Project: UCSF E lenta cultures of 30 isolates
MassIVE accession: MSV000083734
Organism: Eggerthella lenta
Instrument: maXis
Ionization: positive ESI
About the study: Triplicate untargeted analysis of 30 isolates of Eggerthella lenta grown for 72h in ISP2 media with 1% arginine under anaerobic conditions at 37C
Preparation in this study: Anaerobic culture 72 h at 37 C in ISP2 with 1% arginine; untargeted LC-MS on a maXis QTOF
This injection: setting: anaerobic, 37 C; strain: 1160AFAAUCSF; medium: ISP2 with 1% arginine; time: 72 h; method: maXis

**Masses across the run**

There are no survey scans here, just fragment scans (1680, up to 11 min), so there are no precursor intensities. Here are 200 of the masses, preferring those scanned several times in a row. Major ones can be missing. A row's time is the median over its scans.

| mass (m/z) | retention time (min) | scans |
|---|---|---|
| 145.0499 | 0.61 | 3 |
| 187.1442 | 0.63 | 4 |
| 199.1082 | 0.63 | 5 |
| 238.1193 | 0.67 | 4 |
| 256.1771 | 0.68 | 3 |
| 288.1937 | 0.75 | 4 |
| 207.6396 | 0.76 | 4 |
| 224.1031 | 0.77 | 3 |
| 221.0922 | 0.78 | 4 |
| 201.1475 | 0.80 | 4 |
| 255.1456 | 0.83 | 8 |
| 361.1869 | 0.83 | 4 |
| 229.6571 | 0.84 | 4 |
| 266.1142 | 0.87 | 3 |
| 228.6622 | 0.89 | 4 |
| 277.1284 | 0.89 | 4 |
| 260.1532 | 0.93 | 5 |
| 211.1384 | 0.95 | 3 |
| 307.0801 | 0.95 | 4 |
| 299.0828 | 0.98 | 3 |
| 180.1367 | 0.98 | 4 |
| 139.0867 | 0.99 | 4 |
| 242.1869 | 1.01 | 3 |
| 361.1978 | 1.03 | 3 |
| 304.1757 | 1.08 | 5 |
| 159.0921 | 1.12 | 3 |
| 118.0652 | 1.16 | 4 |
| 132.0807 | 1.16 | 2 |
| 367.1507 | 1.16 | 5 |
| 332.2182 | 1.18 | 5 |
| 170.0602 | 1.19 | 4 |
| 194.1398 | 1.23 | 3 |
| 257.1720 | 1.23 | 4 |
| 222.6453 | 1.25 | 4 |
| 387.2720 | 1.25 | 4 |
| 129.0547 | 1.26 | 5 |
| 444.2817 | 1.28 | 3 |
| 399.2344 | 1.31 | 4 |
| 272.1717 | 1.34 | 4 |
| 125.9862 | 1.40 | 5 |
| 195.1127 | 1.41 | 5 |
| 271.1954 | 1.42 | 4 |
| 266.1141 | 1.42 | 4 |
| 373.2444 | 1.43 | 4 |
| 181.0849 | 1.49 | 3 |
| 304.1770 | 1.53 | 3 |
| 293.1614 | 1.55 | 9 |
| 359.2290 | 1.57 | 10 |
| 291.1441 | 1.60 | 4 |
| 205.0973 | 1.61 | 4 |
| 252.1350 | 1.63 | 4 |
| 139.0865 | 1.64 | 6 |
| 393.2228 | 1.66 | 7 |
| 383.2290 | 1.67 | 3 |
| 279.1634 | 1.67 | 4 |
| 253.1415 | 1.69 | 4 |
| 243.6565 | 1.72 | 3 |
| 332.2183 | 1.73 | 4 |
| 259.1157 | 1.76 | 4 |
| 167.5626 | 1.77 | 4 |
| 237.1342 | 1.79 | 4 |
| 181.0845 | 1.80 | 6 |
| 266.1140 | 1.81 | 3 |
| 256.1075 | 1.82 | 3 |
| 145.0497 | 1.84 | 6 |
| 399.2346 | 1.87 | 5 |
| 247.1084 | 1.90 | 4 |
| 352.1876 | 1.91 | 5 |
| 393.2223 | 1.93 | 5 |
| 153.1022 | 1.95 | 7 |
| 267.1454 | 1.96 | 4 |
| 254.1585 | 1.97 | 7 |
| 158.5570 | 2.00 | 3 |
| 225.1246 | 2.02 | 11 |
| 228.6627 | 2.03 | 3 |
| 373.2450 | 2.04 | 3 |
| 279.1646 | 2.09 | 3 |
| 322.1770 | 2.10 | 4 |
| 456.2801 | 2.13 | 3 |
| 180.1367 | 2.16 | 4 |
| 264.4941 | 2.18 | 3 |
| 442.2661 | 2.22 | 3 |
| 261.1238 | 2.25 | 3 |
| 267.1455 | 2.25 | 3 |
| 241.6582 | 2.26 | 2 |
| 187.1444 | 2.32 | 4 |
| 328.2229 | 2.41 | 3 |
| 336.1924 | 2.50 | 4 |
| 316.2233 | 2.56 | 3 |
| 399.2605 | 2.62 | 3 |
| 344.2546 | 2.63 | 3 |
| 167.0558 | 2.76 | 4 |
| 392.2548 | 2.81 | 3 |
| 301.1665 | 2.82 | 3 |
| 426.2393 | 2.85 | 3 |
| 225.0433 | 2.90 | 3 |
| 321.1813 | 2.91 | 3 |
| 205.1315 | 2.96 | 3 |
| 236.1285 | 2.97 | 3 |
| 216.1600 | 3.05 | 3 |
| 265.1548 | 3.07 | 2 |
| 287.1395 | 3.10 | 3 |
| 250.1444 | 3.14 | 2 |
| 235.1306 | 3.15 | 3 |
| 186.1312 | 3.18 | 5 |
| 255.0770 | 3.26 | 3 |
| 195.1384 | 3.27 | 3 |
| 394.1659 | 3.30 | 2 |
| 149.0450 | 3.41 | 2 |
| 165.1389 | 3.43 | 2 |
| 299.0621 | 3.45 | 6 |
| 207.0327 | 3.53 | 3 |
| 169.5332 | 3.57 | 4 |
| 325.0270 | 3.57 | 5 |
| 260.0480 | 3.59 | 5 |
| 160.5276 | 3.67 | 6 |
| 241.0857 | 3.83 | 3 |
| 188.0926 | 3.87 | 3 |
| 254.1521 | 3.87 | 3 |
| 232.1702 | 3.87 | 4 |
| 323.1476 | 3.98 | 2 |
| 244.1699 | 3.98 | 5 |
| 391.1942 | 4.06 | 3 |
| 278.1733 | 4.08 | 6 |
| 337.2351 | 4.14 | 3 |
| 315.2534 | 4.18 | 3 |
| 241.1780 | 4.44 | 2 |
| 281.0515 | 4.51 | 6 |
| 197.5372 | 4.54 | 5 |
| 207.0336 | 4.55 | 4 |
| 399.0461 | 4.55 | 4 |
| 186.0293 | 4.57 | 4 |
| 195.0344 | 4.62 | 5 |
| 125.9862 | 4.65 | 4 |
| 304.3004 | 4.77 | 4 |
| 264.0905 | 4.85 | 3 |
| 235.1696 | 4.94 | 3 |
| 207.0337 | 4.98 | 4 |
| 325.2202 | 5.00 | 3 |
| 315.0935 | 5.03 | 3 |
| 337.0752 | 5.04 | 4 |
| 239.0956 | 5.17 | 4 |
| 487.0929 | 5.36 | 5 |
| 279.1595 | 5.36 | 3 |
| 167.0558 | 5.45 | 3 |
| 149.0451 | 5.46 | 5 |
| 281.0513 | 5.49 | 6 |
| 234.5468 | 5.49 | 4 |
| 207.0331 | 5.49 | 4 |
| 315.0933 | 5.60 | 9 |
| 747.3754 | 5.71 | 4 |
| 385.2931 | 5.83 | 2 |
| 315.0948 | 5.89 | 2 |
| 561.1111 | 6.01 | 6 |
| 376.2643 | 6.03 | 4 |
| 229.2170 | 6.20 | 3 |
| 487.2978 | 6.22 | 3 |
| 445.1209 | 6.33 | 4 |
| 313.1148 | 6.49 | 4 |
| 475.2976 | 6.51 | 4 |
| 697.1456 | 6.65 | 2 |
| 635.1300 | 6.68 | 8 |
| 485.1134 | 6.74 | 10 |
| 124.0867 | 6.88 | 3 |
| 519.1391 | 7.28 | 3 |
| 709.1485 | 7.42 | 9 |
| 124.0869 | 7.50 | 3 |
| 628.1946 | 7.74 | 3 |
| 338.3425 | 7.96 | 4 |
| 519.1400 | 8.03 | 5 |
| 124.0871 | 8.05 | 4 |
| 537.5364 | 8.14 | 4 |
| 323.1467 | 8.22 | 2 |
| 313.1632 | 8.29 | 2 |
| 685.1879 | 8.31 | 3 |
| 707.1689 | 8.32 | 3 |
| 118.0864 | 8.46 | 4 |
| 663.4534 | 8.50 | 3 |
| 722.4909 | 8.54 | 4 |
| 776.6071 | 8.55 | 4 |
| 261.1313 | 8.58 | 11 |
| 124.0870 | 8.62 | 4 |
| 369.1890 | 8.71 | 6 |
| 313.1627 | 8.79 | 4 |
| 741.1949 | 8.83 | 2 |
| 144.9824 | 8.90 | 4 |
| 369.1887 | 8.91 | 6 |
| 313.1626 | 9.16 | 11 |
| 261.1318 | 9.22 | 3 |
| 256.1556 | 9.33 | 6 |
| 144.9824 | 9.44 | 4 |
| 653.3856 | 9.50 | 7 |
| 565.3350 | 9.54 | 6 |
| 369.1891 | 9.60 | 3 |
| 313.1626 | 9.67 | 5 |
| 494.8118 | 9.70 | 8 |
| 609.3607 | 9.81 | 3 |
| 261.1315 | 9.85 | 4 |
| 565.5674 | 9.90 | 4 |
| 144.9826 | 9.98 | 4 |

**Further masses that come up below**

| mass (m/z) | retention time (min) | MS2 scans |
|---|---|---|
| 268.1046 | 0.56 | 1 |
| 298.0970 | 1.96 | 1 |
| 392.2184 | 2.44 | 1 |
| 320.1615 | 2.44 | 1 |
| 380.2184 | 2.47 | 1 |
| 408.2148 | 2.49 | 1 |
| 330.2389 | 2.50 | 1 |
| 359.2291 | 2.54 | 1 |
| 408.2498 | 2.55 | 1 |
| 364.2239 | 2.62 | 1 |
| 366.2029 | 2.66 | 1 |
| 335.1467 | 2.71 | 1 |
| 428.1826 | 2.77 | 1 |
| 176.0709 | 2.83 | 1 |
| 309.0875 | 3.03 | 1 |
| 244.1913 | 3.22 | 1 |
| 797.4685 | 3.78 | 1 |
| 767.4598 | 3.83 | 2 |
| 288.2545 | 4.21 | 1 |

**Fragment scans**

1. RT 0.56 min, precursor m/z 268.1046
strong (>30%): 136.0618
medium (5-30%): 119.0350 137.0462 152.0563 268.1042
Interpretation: Likely Adenosine, Nc1ncnc2c1ncn2C1OC(CO)C(O)C1O (C10H13N5O4, [M+H]+). Class: Purine nucleosides.
Annotated peaks: m/z 136.0618 C5H6N5+ protonated adenine; m/z 137.0462 C5H5N4O+; m/z 152.0563 C5H6N5O+; m/z 268.1042 C10H14N5O4+ precursor
Candidates for C10H13N5O4 [M+H]+, with the chance of each: Adenosine, Nc1ncnc2c1ncn2C1OC(CO)C(O)C1O: 0.84; something else: 0.16

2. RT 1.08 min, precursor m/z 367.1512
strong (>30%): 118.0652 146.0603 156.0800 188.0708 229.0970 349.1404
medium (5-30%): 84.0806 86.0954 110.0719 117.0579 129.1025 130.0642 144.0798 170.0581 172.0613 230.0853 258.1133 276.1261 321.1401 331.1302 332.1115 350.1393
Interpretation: Likely 1-beta-D-Glucopyranosyl-L-tryptophan, NC(Cc1cn(C2OC(CO)C(O)C(O)C2O)c2ccccc12)C(=O)O or a close isomer (C17H22N2O7, [M+H]+).
Annotated peaks: m/z 84.0806 C5H10N+; m/z 117.0579 C8H7N+•; m/z 118.0652 C8H8N+; m/z 129.1025 C6H13N2O+; m/z 146.0603 C9H8NO+; m/z 170.0581 C8H10O4+•; m/z 172.0613 C7H10NO4+; m/z 188.0708 C11H10NO2+; m/z 229.0970 C13H13N2O2+; m/z 230.0853 C16H10N2+•; m/z 258.1133 C15H16NO3+; m/z 331.1302 C17H19N2O5+ (loss of 2 H2O); m/z 332.1115 C17H18NO6+ (loss of H2O + NH3); m/z 349.1404 C17H21N2O6+ (loss of H2O)
Candidates for C17H22N2O7 [M+H]+, with the chance of each: 1-beta-D-Glucopyranosyl-L-tryptophan, NC(Cc1cn(C2OC(CO)C(O)C(O)C2O)c2ccccc12)C(=O)O: 0.19; Tryptophan 2-C-mannoside, NC(Cc1c(C2OC(CO)C(O)C(O)C2O)[nH]c2ccccc12)C(=O)O: 0.11; something else: 0.70

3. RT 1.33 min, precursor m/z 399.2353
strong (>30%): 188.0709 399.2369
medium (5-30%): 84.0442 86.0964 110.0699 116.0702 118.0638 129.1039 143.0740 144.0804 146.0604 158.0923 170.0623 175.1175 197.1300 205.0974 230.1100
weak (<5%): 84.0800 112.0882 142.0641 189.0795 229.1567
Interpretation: [M+H]+ of C17H30N6O5; a weak lead is Pyroglutamylisoleucylarginine, CCC(C)C(NC(=O)C1CCC(=O)N1)C(=O)NC(CCCN=C(N)N)C(=O)O or something close to it.
Annotated peaks: m/z 84.0442 C4H6NO+; m/z 84.0800 C5H10N+; m/z 86.0964 C5H12N+; m/z 116.0702 C5H10NO2+; m/z 144.0804 C10H10N+; m/z 146.0604 C9H8NO+; m/z 158.0923 C6H12N3O2+; m/z 188.0709 C11H10NO2+; m/z 197.1300 C10H17N2O2+; m/z 205.0974 C11H13N2O2+; m/z 399.2369 C17H31N6O5+ precursor

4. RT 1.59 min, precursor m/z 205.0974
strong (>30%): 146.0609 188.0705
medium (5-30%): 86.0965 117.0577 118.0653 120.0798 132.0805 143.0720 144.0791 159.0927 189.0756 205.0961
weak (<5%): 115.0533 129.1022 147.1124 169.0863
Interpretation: C11H12N2O2, [M+H]+: Tryptophan or an isomer (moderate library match). c12ccccc1[nH]cc2CC(N)C(=O)O Alternative with the same formula: O=C(O)CNCc1c[nH]c2ccccc12. Belongs to Organoheterocyclic compounds > Indoles and derivatives.
Annotated peaks: m/z 118.0653 C8H8N+ (loss of C3H5NO2); m/z 132.0805 C9H10N+ (loss of C2H3NO2); m/z 146.0609 C9H8NO+ (loss of C2H5NO); m/z 159.0927 C10H11N2+ (loss of CH2O2); m/z 188.0705 C11H10NO2+ (loss of NH3); m/z 205.0961 C11H13N2O2+ precursor

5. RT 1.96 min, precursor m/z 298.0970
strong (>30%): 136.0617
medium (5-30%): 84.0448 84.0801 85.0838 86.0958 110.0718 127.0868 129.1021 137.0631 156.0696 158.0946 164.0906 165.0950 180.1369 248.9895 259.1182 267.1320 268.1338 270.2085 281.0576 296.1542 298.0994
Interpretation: Likely 5'-methylthioadenosine, CSCC1OC(n2cnc3c(N)ncnc32)C(O)C1O (C11H15N5O3S, [M+H]+). This scan alone may not settle the call.
Annotated peaks: m/z 84.0448 C4H6NO+; m/z 84.0801 C5H10N+; m/z 86.0958 C5H12N+; m/z 110.0718 C5H8N3+; m/z 127.0868 C6H11N2O+; m/z 129.1021 C6H13N2O+; m/z 136.0617 C5H6N5+ protonated adenine; m/z 180.1369 C9H16N4+•; m/z 298.0994 C11H16N5O3S+ precursor
Candidates for C11H15N5O3S [M+H]+, with the chance of each: 5'-methylthioadenosine, CSCC1OC(n2cnc3c(N)ncnc32)C(O)C1O: 0.71; CC1(n2cnc3c(N)ncnc32)OC(CO)C(O)C1S: 0.04; CSC1C(O)C(CO)OC1n1cnc2c(N)ncnc21: 0.03; something else: 0.22

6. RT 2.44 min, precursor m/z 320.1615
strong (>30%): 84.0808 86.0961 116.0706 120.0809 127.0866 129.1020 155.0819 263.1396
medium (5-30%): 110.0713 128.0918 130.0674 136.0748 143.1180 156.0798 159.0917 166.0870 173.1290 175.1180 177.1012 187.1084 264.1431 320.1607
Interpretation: [M+H]+ of C16H21N3O4; a weak lead is Gly-Phe-Pro, NCC(=O)NC(Cc1ccccc1)C(=O)N1CCCC1C(=O)O or something close to it.
Annotated peaks: m/z 84.0808 C5H10N+; m/z 86.0961 C5H12N+; m/z 110.0713 C5H8N3+; m/z 116.0706 C5H10NO2+; m/z 120.0809 C8H10N+; m/z 127.0866 C6H11N2O+; m/z 129.1020 C6H13N2O+; m/z 143.1180 C7H15N2O+; m/z 155.0819 C7H11N2O2+; m/z 159.0917 C10H11N2+; m/z 166.0870 C9H12NO2+; m/z 173.1290 C8H17N2O2+; m/z 187.1084 C8H15N2O3+; m/z 263.1396 C14H19N2O3+ (loss of C2H3NO); m/z 320.1607 C16H22N3O4+ precursor
Candidates for C16H21N3O4 [M+H]+, with the chance of each: Gly-Phe-Pro, NCC(=O)NC(Cc1ccccc1)C(=O)N1CCCC1C(=O)O: 0.10; Gly-Pro-Phe, NCC(=O)N1CCCC1C(=O)NC(Cc1ccccc1)C(=O)O: 0.10; something else: 0.80

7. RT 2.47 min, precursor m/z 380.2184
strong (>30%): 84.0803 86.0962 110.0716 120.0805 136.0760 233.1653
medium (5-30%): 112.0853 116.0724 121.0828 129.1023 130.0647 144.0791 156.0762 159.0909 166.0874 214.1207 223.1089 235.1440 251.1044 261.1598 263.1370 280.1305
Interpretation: [M+H]+ of C19H29N3O5; a weak lead is Leu-Phe-Thr, CC(C)CC(N)C(=O)NC(Cc1ccccc1)C(=O)NC(C(=O)O)C(C)O or something close to it.
Annotated peaks: m/z 84.0803 C5H10N+; m/z 86.0962 C5H12N+; m/z 110.0716 C5H8N3+; m/z 120.0805 C8H10N+; m/z 129.1023 C6H13N2O+; m/z 130.0647 C9H8N+; m/z 136.0760 C8H10NO+; m/z 156.0762 C6H10N3O2+; m/z 166.0874 C9H12NO2+; m/z 223.1089 C11H15N2O3+; m/z 233.1653 C14H21N2O+; m/z 235.1440 C13H19N2O2+; m/z 251.1044 C12H15N2O4+; m/z 261.1598 C15H21N2O2+; m/z 280.1305 C13H18N3O4+
Candidates for C19H29N3O5 [M+H]+, with the chance of each: Leu-Phe-Thr, CC(C)CC(N)C(=O)NC(Cc1ccccc1)C(=O)NC(C(=O)O)C(C)O: 0.10; something else: 0.90

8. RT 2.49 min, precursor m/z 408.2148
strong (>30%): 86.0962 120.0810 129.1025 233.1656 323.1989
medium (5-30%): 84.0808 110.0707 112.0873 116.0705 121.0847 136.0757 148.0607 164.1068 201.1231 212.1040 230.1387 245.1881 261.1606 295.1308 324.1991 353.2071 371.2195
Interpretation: [M+H]+ of C20H29N3O6; a weak lead is Leu-Phe-Glu, CC(C)CC(N)C(=O)NC(Cc1ccccc1)C(=O)NC(CCC(=O)O)C(=O)O or something close to it. Class: Polypeptides.
Annotated peaks: m/z 84.0808 C5H10N+; m/z 86.0962 C5H12N+; m/z 110.0707 C5H8N3+; m/z 112.0873 C5H10N3+; m/z 116.0705 C5H10NO2+; m/z 120.0810 C8H10N+; m/z 129.1025 C6H13N2O+; m/z 136.0757 C8H10NO+; m/z 148.0607 C5H10NO4+; m/z 164.1068 C10H14NO+; m/z 201.1231 C9H17N2O3+; m/z 212.1040 C9H14N3O3+; m/z 230.1387 C11H20NO4+; m/z 233.1656 C14H21N2O+; m/z 261.1606 C15H21N2O2+; m/z 295.1308 C14H19N2O5+; m/z 323.1989 C17H27N2O4+ (loss of C3H3NO2); m/z 353.2071 C18H29N2O5+ (loss of C2HNO)

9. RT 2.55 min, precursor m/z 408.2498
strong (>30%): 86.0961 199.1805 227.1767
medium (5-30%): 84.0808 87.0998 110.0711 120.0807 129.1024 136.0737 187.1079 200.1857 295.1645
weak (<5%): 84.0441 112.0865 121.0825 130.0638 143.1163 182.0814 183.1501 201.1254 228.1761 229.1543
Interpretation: Likely Leu-Leu-Tyr, CC(C)CC(N)C(=O)NC(CC(C)C)C(=O)NC(Cc1ccc(O)cc1)C(=O)O or a close isomer (C21H33N3O5, [M+H]+).
Annotated peaks: m/z 84.0808 C5H10N+; m/z 86.0961 C5H12N+; m/z 110.0711 C5H8N3+; m/z 120.0807 C8H10N+; m/z 129.1024 C6H13N2O+; m/z 182.0814 C9H12NO3+; m/z 187.1079 C8H15N2O3+; m/z 199.1805 C11H23N2O+; m/z 227.1767 C12H23N2O2+; m/z 228.1761 C16H22N+; m/z 229.1543 C11H21N2O3+; m/z 295.1645 C15H23N2O4+
Candidates for C21H33N3O5 [M+H]+, with the chance of each: Leu-Leu-Tyr, CC(C)CC(N)C(=O)NC(CC(C)C)C(=O)NC(Cc1ccc(O)cc1)C(=O)O: 0.07; Leu-Ile-Tyr, CCC(C)C(NC(=O)C(N)CC(C)C)C(=O)NC(Cc1ccc(O)cc1)C(=O)O: 0.05; Ile-Leu-Tyr, CCC(C)C(N)C(=O)NC(CC(C)C)C(=O)NC(Cc1ccc(O)cc1)C(=O)O: 0.03; something else: 0.85

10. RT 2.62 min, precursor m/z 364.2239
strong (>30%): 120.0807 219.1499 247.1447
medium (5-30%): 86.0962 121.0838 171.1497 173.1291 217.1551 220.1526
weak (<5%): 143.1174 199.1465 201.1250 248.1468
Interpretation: [M+H]+ of C19H29N3O4; a weak lead is Val-Phe-Val, CC(C)C(N)C(=O)NC(Cc1ccccc1)C(=O)NC(C(=O)O)C(C)C or something close to it. Class: Polypeptides.
Annotated peaks: m/z 86.0962 C5H12N+; m/z 120.0807 C8H10N+; m/z 171.1497 C9H19N2O+; m/z 173.1291 C8H17N2O2+; m/z 217.1551 C10H21N2O3+; m/z 219.1499 C13H19N2O+; m/z 247.1447 C14H19N2O2+

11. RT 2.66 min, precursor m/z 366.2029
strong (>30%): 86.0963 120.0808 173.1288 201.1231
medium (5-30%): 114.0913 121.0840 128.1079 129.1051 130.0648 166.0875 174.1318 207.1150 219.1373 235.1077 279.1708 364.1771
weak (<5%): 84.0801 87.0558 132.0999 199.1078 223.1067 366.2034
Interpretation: [M+H]+ of C18H27N3O5; a weak lead is Leu-Ser-Phe, CC(C)CC(N)C(=O)NC(CO)C(=O)NC(Cc1ccccc1)C(=O)O or something close to it. Class: Polypeptides.
Annotated peaks: m/z 86.0963 C5H12N+; m/z 87.0558 C3H7N2O+; m/z 114.0913 C6H12NO+; m/z 120.0808 C8H10N+; m/z 128.1079 C7H14NO+; m/z 130.0648 C9H8N+; m/z 166.0875 C9H12NO2+; m/z 173.1288 C8H17N2O2+; m/z 199.1078 C9H15N2O3+; m/z 201.1231 C9H17N2O3+; m/z 235.1077 C12H15N2O3+; m/z 279.1708 C15H23N2O3+ (loss of C3H5NO2); m/z 366.2034 C18H28N3O5+ precursor

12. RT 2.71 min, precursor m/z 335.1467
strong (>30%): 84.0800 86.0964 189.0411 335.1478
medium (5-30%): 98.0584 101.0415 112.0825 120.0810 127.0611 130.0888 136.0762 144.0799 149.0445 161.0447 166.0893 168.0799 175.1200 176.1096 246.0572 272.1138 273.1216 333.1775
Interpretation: Tentatively Lipoyllysine, NC(CCCCNC(=O)CCCCC1CCSS1)C(=O)O (C14H26N2O3S2, [M+H]+).
Annotated peaks: m/z 84.0800 C5H10N+; m/z 86.0964 C5H12N+; m/z 101.0415 C5H9S+; m/z 120.0810 C8H10N+; m/z 136.0762 C8H10NO+; m/z 161.0447 C7H13S2+; m/z 166.0893 C6H16NO2S+; m/z 176.1096 C8H18NOS+; m/z 189.0411 C8H13OS2+; m/z 272.1138 C13H22NOS2+ (loss of CH5NO2); m/z 335.1478 C14H27N2O3S2+ precursor
Candidates for C14H26N2O3S2 [M+H]+, with the chance of each: Lipoyllysine, NC(CCCCNC(=O)CCCCC1CCSS1)C(=O)O: 0.67; 6-amino-2-[5-(dithiolan-3-yl)pentanoylamino]hexanoic acid, NCCCCC(NC(=O)CCCCC1CCSS1)C(=O)O: 0.04; something else: 0.29

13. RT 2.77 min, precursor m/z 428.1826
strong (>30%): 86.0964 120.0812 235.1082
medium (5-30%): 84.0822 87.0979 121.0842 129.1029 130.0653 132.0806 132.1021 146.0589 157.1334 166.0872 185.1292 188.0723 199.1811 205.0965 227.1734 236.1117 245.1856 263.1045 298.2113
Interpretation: [M+H]+ of C22H25N3O6; a weak lead is Asp-Phe-Phe, NC(CC(=O)O)C(=O)NC(Cc1ccccc1)C(=O)NC(Cc1ccccc1)C(=O)O or something close to it.
Annotated peaks: m/z 86.0964 C5H12N+; m/z 120.0812 C8H10N+; m/z 129.1029 C6H13N2O+; m/z 130.0653 C9H8N+; m/z 132.0806 C9H10N+; m/z 132.1021 C6H14NO2+; m/z 157.1334 C8H17N2O+; m/z 166.0872 C9H12NO2+; m/z 185.1292 C9H17N2O2+; m/z 205.0965 C11H13N2O2+; m/z 235.1082 C12H15N2O3+; m/z 263.1045 C13H15N2O4+

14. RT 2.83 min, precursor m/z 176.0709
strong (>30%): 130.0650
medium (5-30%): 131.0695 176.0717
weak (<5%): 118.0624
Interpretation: Likely Indole-3-acetic acid, O=C(O)Cc1c[nH]c2ccccc12 (C10H9NO2, [M+H]+). Class: Indoles and derivatives.
Annotated peaks: m/z 130.0650 C9H8N+ indolylmethyl (quinolinium); m/z 176.0717 C10H10NO2+ precursor
Candidates for C10H9NO2 [M+H]+, with the chance of each: Indole-3-acetic acid, O=C(O)Cc1c[nH]c2ccccc12: 0.75; something else: 0.25

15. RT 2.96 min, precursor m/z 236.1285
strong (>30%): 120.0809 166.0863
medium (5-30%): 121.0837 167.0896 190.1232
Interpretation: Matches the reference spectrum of Phe-C4:0. Formula C13H17NO3, ion [M+H]+, structure c1ccc(CC(NC(=O)CCC)C(=O)O)cc1.
Annotated peaks: m/z 120.0809 C8H10N+ phenylalanine immonium; m/z 166.0863 C9H12NO2+ (loss of C4H6O); m/z 190.1232 C12H16NO+ (loss of CH2O2)

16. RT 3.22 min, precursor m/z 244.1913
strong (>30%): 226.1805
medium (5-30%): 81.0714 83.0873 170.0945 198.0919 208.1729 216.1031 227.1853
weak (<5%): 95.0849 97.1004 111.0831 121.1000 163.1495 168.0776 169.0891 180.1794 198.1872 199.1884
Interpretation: [M+H]+ of C13H25NO3; a weak lead is N-Undecanoylglycine, CCCCCCCCCCC(=O)NCC(=O)O or something close to it.
Annotated peaks: m/z 95.0849 C7H11+; m/z 97.1004 C7H13+; m/z 163.1495 C12H19+; m/z 226.1805 C13H24NO2+ (loss of H2O)
Candidates for C13H25NO3 [M+H]+, with the chance of each: N-Undecanoylglycine, CCCCCCCCCCC(=O)NCC(=O)O: 0.43; something else: 0.57

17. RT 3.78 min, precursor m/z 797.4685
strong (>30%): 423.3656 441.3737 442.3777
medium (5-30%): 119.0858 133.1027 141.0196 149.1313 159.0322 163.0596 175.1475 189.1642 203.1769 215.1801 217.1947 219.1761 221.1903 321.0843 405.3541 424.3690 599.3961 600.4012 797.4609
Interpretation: [M+H]+ of C42H68O14; a weak lead is Soyasaponin III, CC1(C)CC(O)C2(C)CCC3(C)C(=CCC4C5(C)CCC(OC6OC(C(=O)O)C(O)C(O)C6OC6OC(CO)C(O)C(O)C6O)C(C)(CO)C5CCC43C)C2C1 or something close to it. Class: Prenol lipids.
Annotated peaks: m/z 119.0858 C9H11+; m/z 163.0596 C6H11O5+; m/z 175.1475 C13H19+; m/z 189.1642 C14H21+; m/z 215.1801 C16H23+; m/z 217.1947 C16H25+; m/z 219.1761 C15H23O+; m/z 221.1903 C15H25O+; m/z 405.3541 C30H45+; m/z 423.3656 C30H47O+; m/z 441.3737 C30H49O2+; m/z 599.3961 C36H55O7+; m/z 600.4012 C36H56O7+•; m/z 797.4609 C42H69O14+ precursor

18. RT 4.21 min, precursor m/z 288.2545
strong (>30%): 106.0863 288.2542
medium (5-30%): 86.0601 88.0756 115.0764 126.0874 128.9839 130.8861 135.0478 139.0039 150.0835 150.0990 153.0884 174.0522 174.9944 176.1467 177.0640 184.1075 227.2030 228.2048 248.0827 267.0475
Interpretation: [M+H]+ of C16H33NO3; a weak lead is Lauryl diethanolamide, CCCCCCCCCCCC(=O)N(CCO)CCO or something close to it. Some main peaks are unassigned, so the spectrum may be mixed.

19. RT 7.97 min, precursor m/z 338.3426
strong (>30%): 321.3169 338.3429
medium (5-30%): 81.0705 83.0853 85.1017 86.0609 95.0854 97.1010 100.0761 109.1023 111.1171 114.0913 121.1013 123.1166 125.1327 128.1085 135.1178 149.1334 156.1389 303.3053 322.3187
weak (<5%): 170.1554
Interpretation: FA 22:1 amide, C22H43NO, [M+H]+ (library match). Compound class: fatty acid amide.
Annotated peaks: m/z 81.0705 C6H9+; m/z 83.0853 C6H11+; m/z 85.1017 C6H13+; m/z 86.0609 C4H8NO+; m/z 95.0854 C7H11+; m/z 97.1010 C7H13+; m/z 100.0761 C5H10NO+; m/z 109.1023 C8H13+; m/z 111.1171 C8H15+; m/z 114.0913 C6H12NO+; m/z 121.1013 C9H13+; m/z 123.1166 C9H15+; m/z 125.1327 C9H17+; m/z 135.1178 C10H15+; m/z 149.1334 C11H17+; m/z 156.1389 C9H18NO+; m/z 303.3053 C22H39+ (loss of H2O + NH3); m/z 321.3169 C22H41O+ (loss of NH3); m/z 338.3429 C22H44NO+ precursor

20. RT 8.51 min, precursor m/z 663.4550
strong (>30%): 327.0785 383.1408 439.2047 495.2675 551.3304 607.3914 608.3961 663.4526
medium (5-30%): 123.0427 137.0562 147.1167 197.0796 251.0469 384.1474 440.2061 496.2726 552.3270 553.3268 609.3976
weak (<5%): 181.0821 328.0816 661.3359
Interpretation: Level 3: C42H63O4P | [M+H]+ | Tris(2,4-di-tert-butylphenyl)phosphate or isomer | CC(C)(C)c1ccc(OP(=O)(Oc2ccc(C(C)(C)C)cc2C(C)(C)C)Oc2ccc(C(C)(C)C)cc2C(C)(C)C)c(C(C)(C)C)c1. (Organic acids and derivatives / Organic phosphoric acids and derivatives).
Annotated peaks: m/z 327.0785 C18H16O4P+; m/z 383.1408 C22H24O4P+; m/z 439.2047 C26H32O4P+; m/z 495.2675 C30H40O4P+; m/z 551.3304 C34H48O4P+; m/z 607.3914 C38H56O4P+ (loss of C4H8); m/z 663.4526 C42H64O4P+ precursor

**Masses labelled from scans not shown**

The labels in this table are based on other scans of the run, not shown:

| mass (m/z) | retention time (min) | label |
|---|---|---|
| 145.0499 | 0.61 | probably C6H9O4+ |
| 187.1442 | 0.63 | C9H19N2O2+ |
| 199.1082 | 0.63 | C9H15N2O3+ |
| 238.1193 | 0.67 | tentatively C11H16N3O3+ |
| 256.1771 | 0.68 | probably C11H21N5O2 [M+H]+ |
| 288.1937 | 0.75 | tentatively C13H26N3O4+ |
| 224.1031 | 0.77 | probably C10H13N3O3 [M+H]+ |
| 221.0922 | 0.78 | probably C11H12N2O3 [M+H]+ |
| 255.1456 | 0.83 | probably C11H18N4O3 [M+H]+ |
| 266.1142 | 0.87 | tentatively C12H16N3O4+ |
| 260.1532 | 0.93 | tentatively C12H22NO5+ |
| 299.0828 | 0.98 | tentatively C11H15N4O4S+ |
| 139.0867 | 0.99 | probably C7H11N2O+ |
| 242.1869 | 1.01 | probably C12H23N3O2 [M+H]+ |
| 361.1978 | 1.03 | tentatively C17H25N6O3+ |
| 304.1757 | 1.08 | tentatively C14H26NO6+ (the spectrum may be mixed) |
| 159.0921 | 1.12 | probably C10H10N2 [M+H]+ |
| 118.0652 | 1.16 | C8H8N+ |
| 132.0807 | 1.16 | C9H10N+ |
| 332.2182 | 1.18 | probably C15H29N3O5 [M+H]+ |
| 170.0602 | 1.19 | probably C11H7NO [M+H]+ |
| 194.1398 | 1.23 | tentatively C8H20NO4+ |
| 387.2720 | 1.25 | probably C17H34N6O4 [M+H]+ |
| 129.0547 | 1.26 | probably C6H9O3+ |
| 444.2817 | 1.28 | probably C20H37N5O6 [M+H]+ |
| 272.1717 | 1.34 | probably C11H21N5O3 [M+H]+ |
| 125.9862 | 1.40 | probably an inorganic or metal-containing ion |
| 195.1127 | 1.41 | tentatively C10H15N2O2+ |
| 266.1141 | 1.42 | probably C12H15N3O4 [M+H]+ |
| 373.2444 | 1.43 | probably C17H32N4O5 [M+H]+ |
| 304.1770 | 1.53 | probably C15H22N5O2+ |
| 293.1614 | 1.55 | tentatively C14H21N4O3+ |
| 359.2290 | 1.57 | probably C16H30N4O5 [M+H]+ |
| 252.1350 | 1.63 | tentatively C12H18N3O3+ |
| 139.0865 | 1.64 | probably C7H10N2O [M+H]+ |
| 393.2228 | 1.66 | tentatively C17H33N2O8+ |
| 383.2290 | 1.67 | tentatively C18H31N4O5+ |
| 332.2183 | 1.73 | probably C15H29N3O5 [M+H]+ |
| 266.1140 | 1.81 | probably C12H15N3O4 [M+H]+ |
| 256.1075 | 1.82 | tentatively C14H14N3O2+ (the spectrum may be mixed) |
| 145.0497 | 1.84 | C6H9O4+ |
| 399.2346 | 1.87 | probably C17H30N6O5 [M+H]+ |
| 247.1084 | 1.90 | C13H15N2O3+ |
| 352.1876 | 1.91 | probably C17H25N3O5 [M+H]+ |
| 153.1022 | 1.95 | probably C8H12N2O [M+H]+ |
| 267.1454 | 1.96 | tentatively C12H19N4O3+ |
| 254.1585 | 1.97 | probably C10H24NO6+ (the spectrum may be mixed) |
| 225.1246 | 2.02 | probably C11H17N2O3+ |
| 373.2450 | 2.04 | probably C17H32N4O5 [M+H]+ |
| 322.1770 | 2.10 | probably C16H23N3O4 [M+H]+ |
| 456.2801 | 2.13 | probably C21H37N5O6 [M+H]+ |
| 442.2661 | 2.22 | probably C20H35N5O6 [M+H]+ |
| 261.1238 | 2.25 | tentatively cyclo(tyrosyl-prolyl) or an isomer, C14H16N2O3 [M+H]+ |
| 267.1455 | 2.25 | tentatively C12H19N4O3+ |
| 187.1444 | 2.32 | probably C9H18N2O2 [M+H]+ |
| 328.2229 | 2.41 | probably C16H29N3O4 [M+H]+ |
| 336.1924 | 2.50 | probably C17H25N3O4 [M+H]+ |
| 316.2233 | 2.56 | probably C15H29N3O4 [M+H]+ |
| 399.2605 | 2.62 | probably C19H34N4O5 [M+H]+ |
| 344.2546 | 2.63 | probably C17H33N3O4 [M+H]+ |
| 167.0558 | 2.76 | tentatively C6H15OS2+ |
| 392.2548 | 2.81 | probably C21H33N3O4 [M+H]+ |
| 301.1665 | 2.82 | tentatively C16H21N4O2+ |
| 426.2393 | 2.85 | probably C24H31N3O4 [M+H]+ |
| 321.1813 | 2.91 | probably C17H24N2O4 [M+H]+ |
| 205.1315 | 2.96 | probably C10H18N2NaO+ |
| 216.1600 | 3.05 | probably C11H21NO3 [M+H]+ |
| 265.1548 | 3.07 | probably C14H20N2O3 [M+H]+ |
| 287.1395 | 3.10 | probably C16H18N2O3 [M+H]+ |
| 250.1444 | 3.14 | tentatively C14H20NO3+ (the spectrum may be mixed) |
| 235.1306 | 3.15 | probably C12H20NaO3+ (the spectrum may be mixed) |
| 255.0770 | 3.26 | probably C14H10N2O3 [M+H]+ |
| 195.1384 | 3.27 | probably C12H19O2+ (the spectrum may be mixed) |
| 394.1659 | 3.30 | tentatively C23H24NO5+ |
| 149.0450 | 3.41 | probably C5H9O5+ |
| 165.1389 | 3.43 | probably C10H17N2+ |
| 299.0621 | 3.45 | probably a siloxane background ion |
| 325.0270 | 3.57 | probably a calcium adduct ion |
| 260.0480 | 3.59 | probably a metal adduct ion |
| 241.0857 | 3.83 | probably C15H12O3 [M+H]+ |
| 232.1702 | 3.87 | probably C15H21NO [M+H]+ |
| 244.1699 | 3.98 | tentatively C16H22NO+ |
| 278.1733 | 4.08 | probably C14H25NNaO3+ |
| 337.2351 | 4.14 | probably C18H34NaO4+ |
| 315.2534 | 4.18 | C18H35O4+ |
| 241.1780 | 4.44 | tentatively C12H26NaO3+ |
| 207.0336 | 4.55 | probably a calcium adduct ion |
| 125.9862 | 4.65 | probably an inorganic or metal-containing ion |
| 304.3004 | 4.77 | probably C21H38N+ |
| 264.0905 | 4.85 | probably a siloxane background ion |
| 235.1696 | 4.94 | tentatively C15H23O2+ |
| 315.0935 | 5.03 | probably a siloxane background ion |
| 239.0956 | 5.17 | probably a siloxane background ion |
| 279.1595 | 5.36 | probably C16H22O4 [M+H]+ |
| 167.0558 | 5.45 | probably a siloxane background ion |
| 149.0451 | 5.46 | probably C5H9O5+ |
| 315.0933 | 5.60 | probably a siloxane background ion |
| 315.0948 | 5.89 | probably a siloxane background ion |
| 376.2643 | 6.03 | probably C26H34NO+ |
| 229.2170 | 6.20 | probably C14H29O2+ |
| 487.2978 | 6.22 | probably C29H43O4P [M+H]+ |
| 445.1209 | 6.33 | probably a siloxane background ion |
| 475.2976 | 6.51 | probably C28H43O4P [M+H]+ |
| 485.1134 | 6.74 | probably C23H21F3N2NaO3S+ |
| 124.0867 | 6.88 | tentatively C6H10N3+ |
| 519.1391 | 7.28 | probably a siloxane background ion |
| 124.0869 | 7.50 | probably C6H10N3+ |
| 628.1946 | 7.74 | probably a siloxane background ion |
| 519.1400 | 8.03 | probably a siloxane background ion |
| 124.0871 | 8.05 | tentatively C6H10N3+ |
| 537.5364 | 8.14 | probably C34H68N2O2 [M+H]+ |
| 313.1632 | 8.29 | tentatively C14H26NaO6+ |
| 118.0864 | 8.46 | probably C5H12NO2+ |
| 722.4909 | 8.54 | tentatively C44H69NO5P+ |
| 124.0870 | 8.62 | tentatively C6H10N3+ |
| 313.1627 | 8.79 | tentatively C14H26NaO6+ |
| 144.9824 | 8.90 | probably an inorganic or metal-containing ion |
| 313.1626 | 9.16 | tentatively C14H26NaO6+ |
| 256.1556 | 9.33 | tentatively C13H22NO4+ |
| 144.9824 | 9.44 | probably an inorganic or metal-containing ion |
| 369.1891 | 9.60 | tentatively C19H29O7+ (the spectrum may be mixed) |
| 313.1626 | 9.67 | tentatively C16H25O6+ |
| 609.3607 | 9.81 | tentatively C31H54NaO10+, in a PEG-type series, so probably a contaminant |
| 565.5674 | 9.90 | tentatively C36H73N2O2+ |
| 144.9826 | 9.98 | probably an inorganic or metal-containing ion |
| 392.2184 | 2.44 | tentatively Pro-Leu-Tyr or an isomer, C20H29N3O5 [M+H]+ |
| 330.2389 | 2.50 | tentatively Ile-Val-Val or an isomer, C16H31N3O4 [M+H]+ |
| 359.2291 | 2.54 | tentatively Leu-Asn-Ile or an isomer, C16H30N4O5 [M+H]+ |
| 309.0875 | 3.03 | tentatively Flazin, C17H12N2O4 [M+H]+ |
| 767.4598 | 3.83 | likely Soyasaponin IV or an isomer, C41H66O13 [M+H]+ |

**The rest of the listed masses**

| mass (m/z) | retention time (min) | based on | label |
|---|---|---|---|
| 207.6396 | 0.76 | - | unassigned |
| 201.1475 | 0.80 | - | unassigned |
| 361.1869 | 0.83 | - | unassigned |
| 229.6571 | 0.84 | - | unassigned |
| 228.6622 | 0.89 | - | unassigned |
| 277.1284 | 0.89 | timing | probably [M+Na]+ of the molecule that gives 255.1456 (C11H18N4O3) |
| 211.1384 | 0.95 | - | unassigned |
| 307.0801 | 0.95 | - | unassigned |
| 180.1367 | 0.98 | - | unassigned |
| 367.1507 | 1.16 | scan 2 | likely 1-beta-D-Glucopyranosyl-L-tryptophan or an isomer, C17H22N2O7 [M+H]+ |
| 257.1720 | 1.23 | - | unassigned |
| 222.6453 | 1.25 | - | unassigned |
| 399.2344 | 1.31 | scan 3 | tentatively Pyroglutamylisoleucylarginine or an isomer, C17H30N6O5 [M+H]+ |
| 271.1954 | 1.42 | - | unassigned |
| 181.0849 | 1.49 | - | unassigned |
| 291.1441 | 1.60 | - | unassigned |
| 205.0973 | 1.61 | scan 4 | tentatively Tryptophan or an isomer, C11H12N2O2 [M+H]+ |
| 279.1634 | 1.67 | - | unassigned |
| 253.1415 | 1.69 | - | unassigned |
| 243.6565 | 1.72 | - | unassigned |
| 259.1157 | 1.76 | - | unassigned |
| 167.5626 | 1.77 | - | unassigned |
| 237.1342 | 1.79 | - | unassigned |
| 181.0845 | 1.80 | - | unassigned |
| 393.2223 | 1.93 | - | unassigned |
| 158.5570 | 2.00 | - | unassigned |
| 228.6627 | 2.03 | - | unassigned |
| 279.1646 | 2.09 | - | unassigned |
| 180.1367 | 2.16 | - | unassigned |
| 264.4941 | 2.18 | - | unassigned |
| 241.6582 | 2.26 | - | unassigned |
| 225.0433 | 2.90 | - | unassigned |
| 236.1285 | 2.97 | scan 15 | putatively Phe-C4:0, C13H17NO3 [M+H]+ |
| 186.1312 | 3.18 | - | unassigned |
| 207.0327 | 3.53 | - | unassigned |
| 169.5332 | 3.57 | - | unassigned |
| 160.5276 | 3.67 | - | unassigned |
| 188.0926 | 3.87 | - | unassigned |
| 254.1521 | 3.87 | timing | probably [M+Na]+ of the molecule that gives 232.1702 (C15H21NO) |
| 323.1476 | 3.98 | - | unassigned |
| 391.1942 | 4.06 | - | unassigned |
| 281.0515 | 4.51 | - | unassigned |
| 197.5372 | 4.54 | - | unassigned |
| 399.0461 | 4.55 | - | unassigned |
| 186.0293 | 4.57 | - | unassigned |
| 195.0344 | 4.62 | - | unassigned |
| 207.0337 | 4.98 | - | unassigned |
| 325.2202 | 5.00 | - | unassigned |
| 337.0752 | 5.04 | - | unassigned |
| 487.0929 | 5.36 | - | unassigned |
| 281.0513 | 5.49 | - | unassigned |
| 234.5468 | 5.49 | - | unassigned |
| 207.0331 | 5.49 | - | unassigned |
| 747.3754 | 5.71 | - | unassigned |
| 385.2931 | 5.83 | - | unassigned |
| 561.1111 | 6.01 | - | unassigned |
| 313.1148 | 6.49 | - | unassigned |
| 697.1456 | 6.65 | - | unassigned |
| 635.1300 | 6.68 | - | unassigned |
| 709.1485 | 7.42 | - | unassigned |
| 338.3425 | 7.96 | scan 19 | putatively FA 22:1 amide, C22H43NO [M+H]+, usually a lab contaminant |
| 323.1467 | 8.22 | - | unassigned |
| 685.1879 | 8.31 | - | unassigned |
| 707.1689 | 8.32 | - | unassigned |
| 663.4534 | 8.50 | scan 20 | tentatively Tris(2,4-di-tert-butylphenyl)phosphate or an isomer, C42H63O4P [M+H]+, usually a lab contaminant |
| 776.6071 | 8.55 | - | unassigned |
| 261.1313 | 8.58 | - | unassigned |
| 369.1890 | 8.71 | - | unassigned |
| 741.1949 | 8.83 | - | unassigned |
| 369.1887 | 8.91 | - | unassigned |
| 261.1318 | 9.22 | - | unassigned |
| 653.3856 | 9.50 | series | likely a PEG-type polymer or detergent, in a series with steps of C2H4O |
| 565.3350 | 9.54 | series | likely a PEG-type polymer or detergent, in a series with steps of C2H4O |
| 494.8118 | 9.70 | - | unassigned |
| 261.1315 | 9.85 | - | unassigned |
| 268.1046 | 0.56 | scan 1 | likely Adenosine, C10H13N5O4 [M+H]+ |
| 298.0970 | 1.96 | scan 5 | likely 5'-methylthioadenosine, C11H15N5O3S [M+H]+ |
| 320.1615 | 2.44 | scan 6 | tentatively Gly-Phe-Pro or an isomer, C16H21N3O4 [M+H]+ |
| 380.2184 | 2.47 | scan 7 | tentatively Leu-Phe-Thr or an isomer, C19H29N3O5 [M+H]+ |
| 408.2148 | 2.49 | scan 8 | tentatively Leu-Phe-Glu or an isomer, C20H29N3O6 [M+H]+ |
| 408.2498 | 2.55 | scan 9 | likely Leu-Leu-Tyr or an isomer, C21H33N3O5 [M+H]+ |
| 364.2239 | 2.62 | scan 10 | tentatively Val-Phe-Val or an isomer, C19H29N3O4 [M+H]+ |
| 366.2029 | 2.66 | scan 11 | tentatively Leu-Ser-Phe or an isomer, C18H27N3O5 [M+H]+ |
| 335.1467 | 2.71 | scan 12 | tentatively Lipoyllysine, C14H26N2O3S2 [M+H]+ |
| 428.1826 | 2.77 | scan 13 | tentatively Asp-Phe-Phe or an isomer, C22H25N3O6 [M+H]+ |
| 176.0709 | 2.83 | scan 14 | likely Indole-3-acetic acid, C10H9NO2 [M+H]+ |
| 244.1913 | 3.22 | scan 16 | tentatively N-Undecanoylglycine or an isomer, C13H25NO3 [M+H]+ |
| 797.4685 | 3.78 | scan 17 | tentatively Soyasaponin III or an isomer, C42H68O14 [M+H]+ |
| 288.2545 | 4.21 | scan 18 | tentatively Lauryl diethanolamide or an isomer, C16H33NO3 [M+H]+ (the spectrum may be mixed), usually a lab contaminant |

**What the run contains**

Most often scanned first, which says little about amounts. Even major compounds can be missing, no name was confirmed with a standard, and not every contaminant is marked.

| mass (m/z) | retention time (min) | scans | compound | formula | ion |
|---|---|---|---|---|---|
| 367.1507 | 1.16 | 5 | likely 1-beta-D-Glucopyranosyl-L-tryptophan or an isomer | C17H22N2O7 | [M+H]+ |
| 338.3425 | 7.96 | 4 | putatively FA 22:1 amide, usually a lab contaminant | C22H43NO | [M+H]+ |
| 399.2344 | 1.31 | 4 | tentatively Pyroglutamylisoleucylarginine or an isomer | C17H30N6O5 | [M+H]+ |
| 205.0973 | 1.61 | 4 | tentatively Tryptophan or an isomer | C11H12N2O2 | [M+H]+ |
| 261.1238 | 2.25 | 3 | tentatively cyclo(tyrosyl-prolyl) or an isomer | C14H16N2O3 | [M+H]+ |
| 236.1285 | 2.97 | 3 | putatively Phe-C4:0 | C13H17NO3 | [M+H]+ |
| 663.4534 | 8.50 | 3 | tentatively Tris(2,4-di-tert-butylphenyl)phosphate or an isomer, usually a lab contaminant | C42H63O4P | [M+H]+ |
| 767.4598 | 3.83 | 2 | likely Soyasaponin IV or an isomer | C41H66O13 | [M+H]+ |
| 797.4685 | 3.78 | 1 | tentatively Soyasaponin III or an isomer | C42H68O14 | [M+H]+ |
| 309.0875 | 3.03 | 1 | tentatively Flazin | C17H12N2O4 | [M+H]+ |
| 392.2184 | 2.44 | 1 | tentatively Pro-Leu-Tyr or an isomer | C20H29N3O5 | [M+H]+ |
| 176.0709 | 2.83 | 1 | likely Indole-3-acetic acid | C10H9NO2 | [M+H]+ |
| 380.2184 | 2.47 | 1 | tentatively Leu-Phe-Thr or an isomer | C19H29N3O5 | [M+H]+ |
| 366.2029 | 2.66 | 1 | tentatively Leu-Ser-Phe or an isomer | C18H27N3O5 | [M+H]+ |
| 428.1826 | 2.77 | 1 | tentatively Asp-Phe-Phe or an isomer | C22H25N3O6 | [M+H]+ |
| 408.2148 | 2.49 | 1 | tentatively Leu-Phe-Glu or an isomer | C20H29N3O6 | [M+H]+ |
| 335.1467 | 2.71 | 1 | tentatively Lipoyllysine | C14H26N2O3S2 | [M+H]+ |
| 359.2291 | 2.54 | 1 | tentatively Leu-Asn-Ile or an isomer | C16H30N4O5 | [M+H]+ |
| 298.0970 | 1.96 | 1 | likely 5'-methylthioadenosine | C11H15N5O3S | [M+H]+ |
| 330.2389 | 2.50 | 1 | tentatively Ile-Val-Val or an isomer | C16H31N3O4 | [M+H]+ |
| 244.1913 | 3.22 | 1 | tentatively N-Undecanoylglycine or an isomer | C13H25NO3 | [M+H]+ |
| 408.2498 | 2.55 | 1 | likely Leu-Leu-Tyr or an isomer | C21H33N3O5 | [M+H]+ |
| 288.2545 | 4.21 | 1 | tentatively Lauryl diethanolamide or an isomer (the spectrum may be mixed), usually a lab contaminant | C16H33NO3 | [M+H]+ |
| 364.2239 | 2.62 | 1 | tentatively Val-Phe-Val or an isomer | C19H29N3O4 | [M+H]+ |
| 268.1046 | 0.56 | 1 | likely Adenosine | C10H13N5O4 | [M+H]+ |
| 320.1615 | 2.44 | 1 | tentatively Gly-Phe-Pro or an isomer | C16H21N3O4 | [M+H]+ |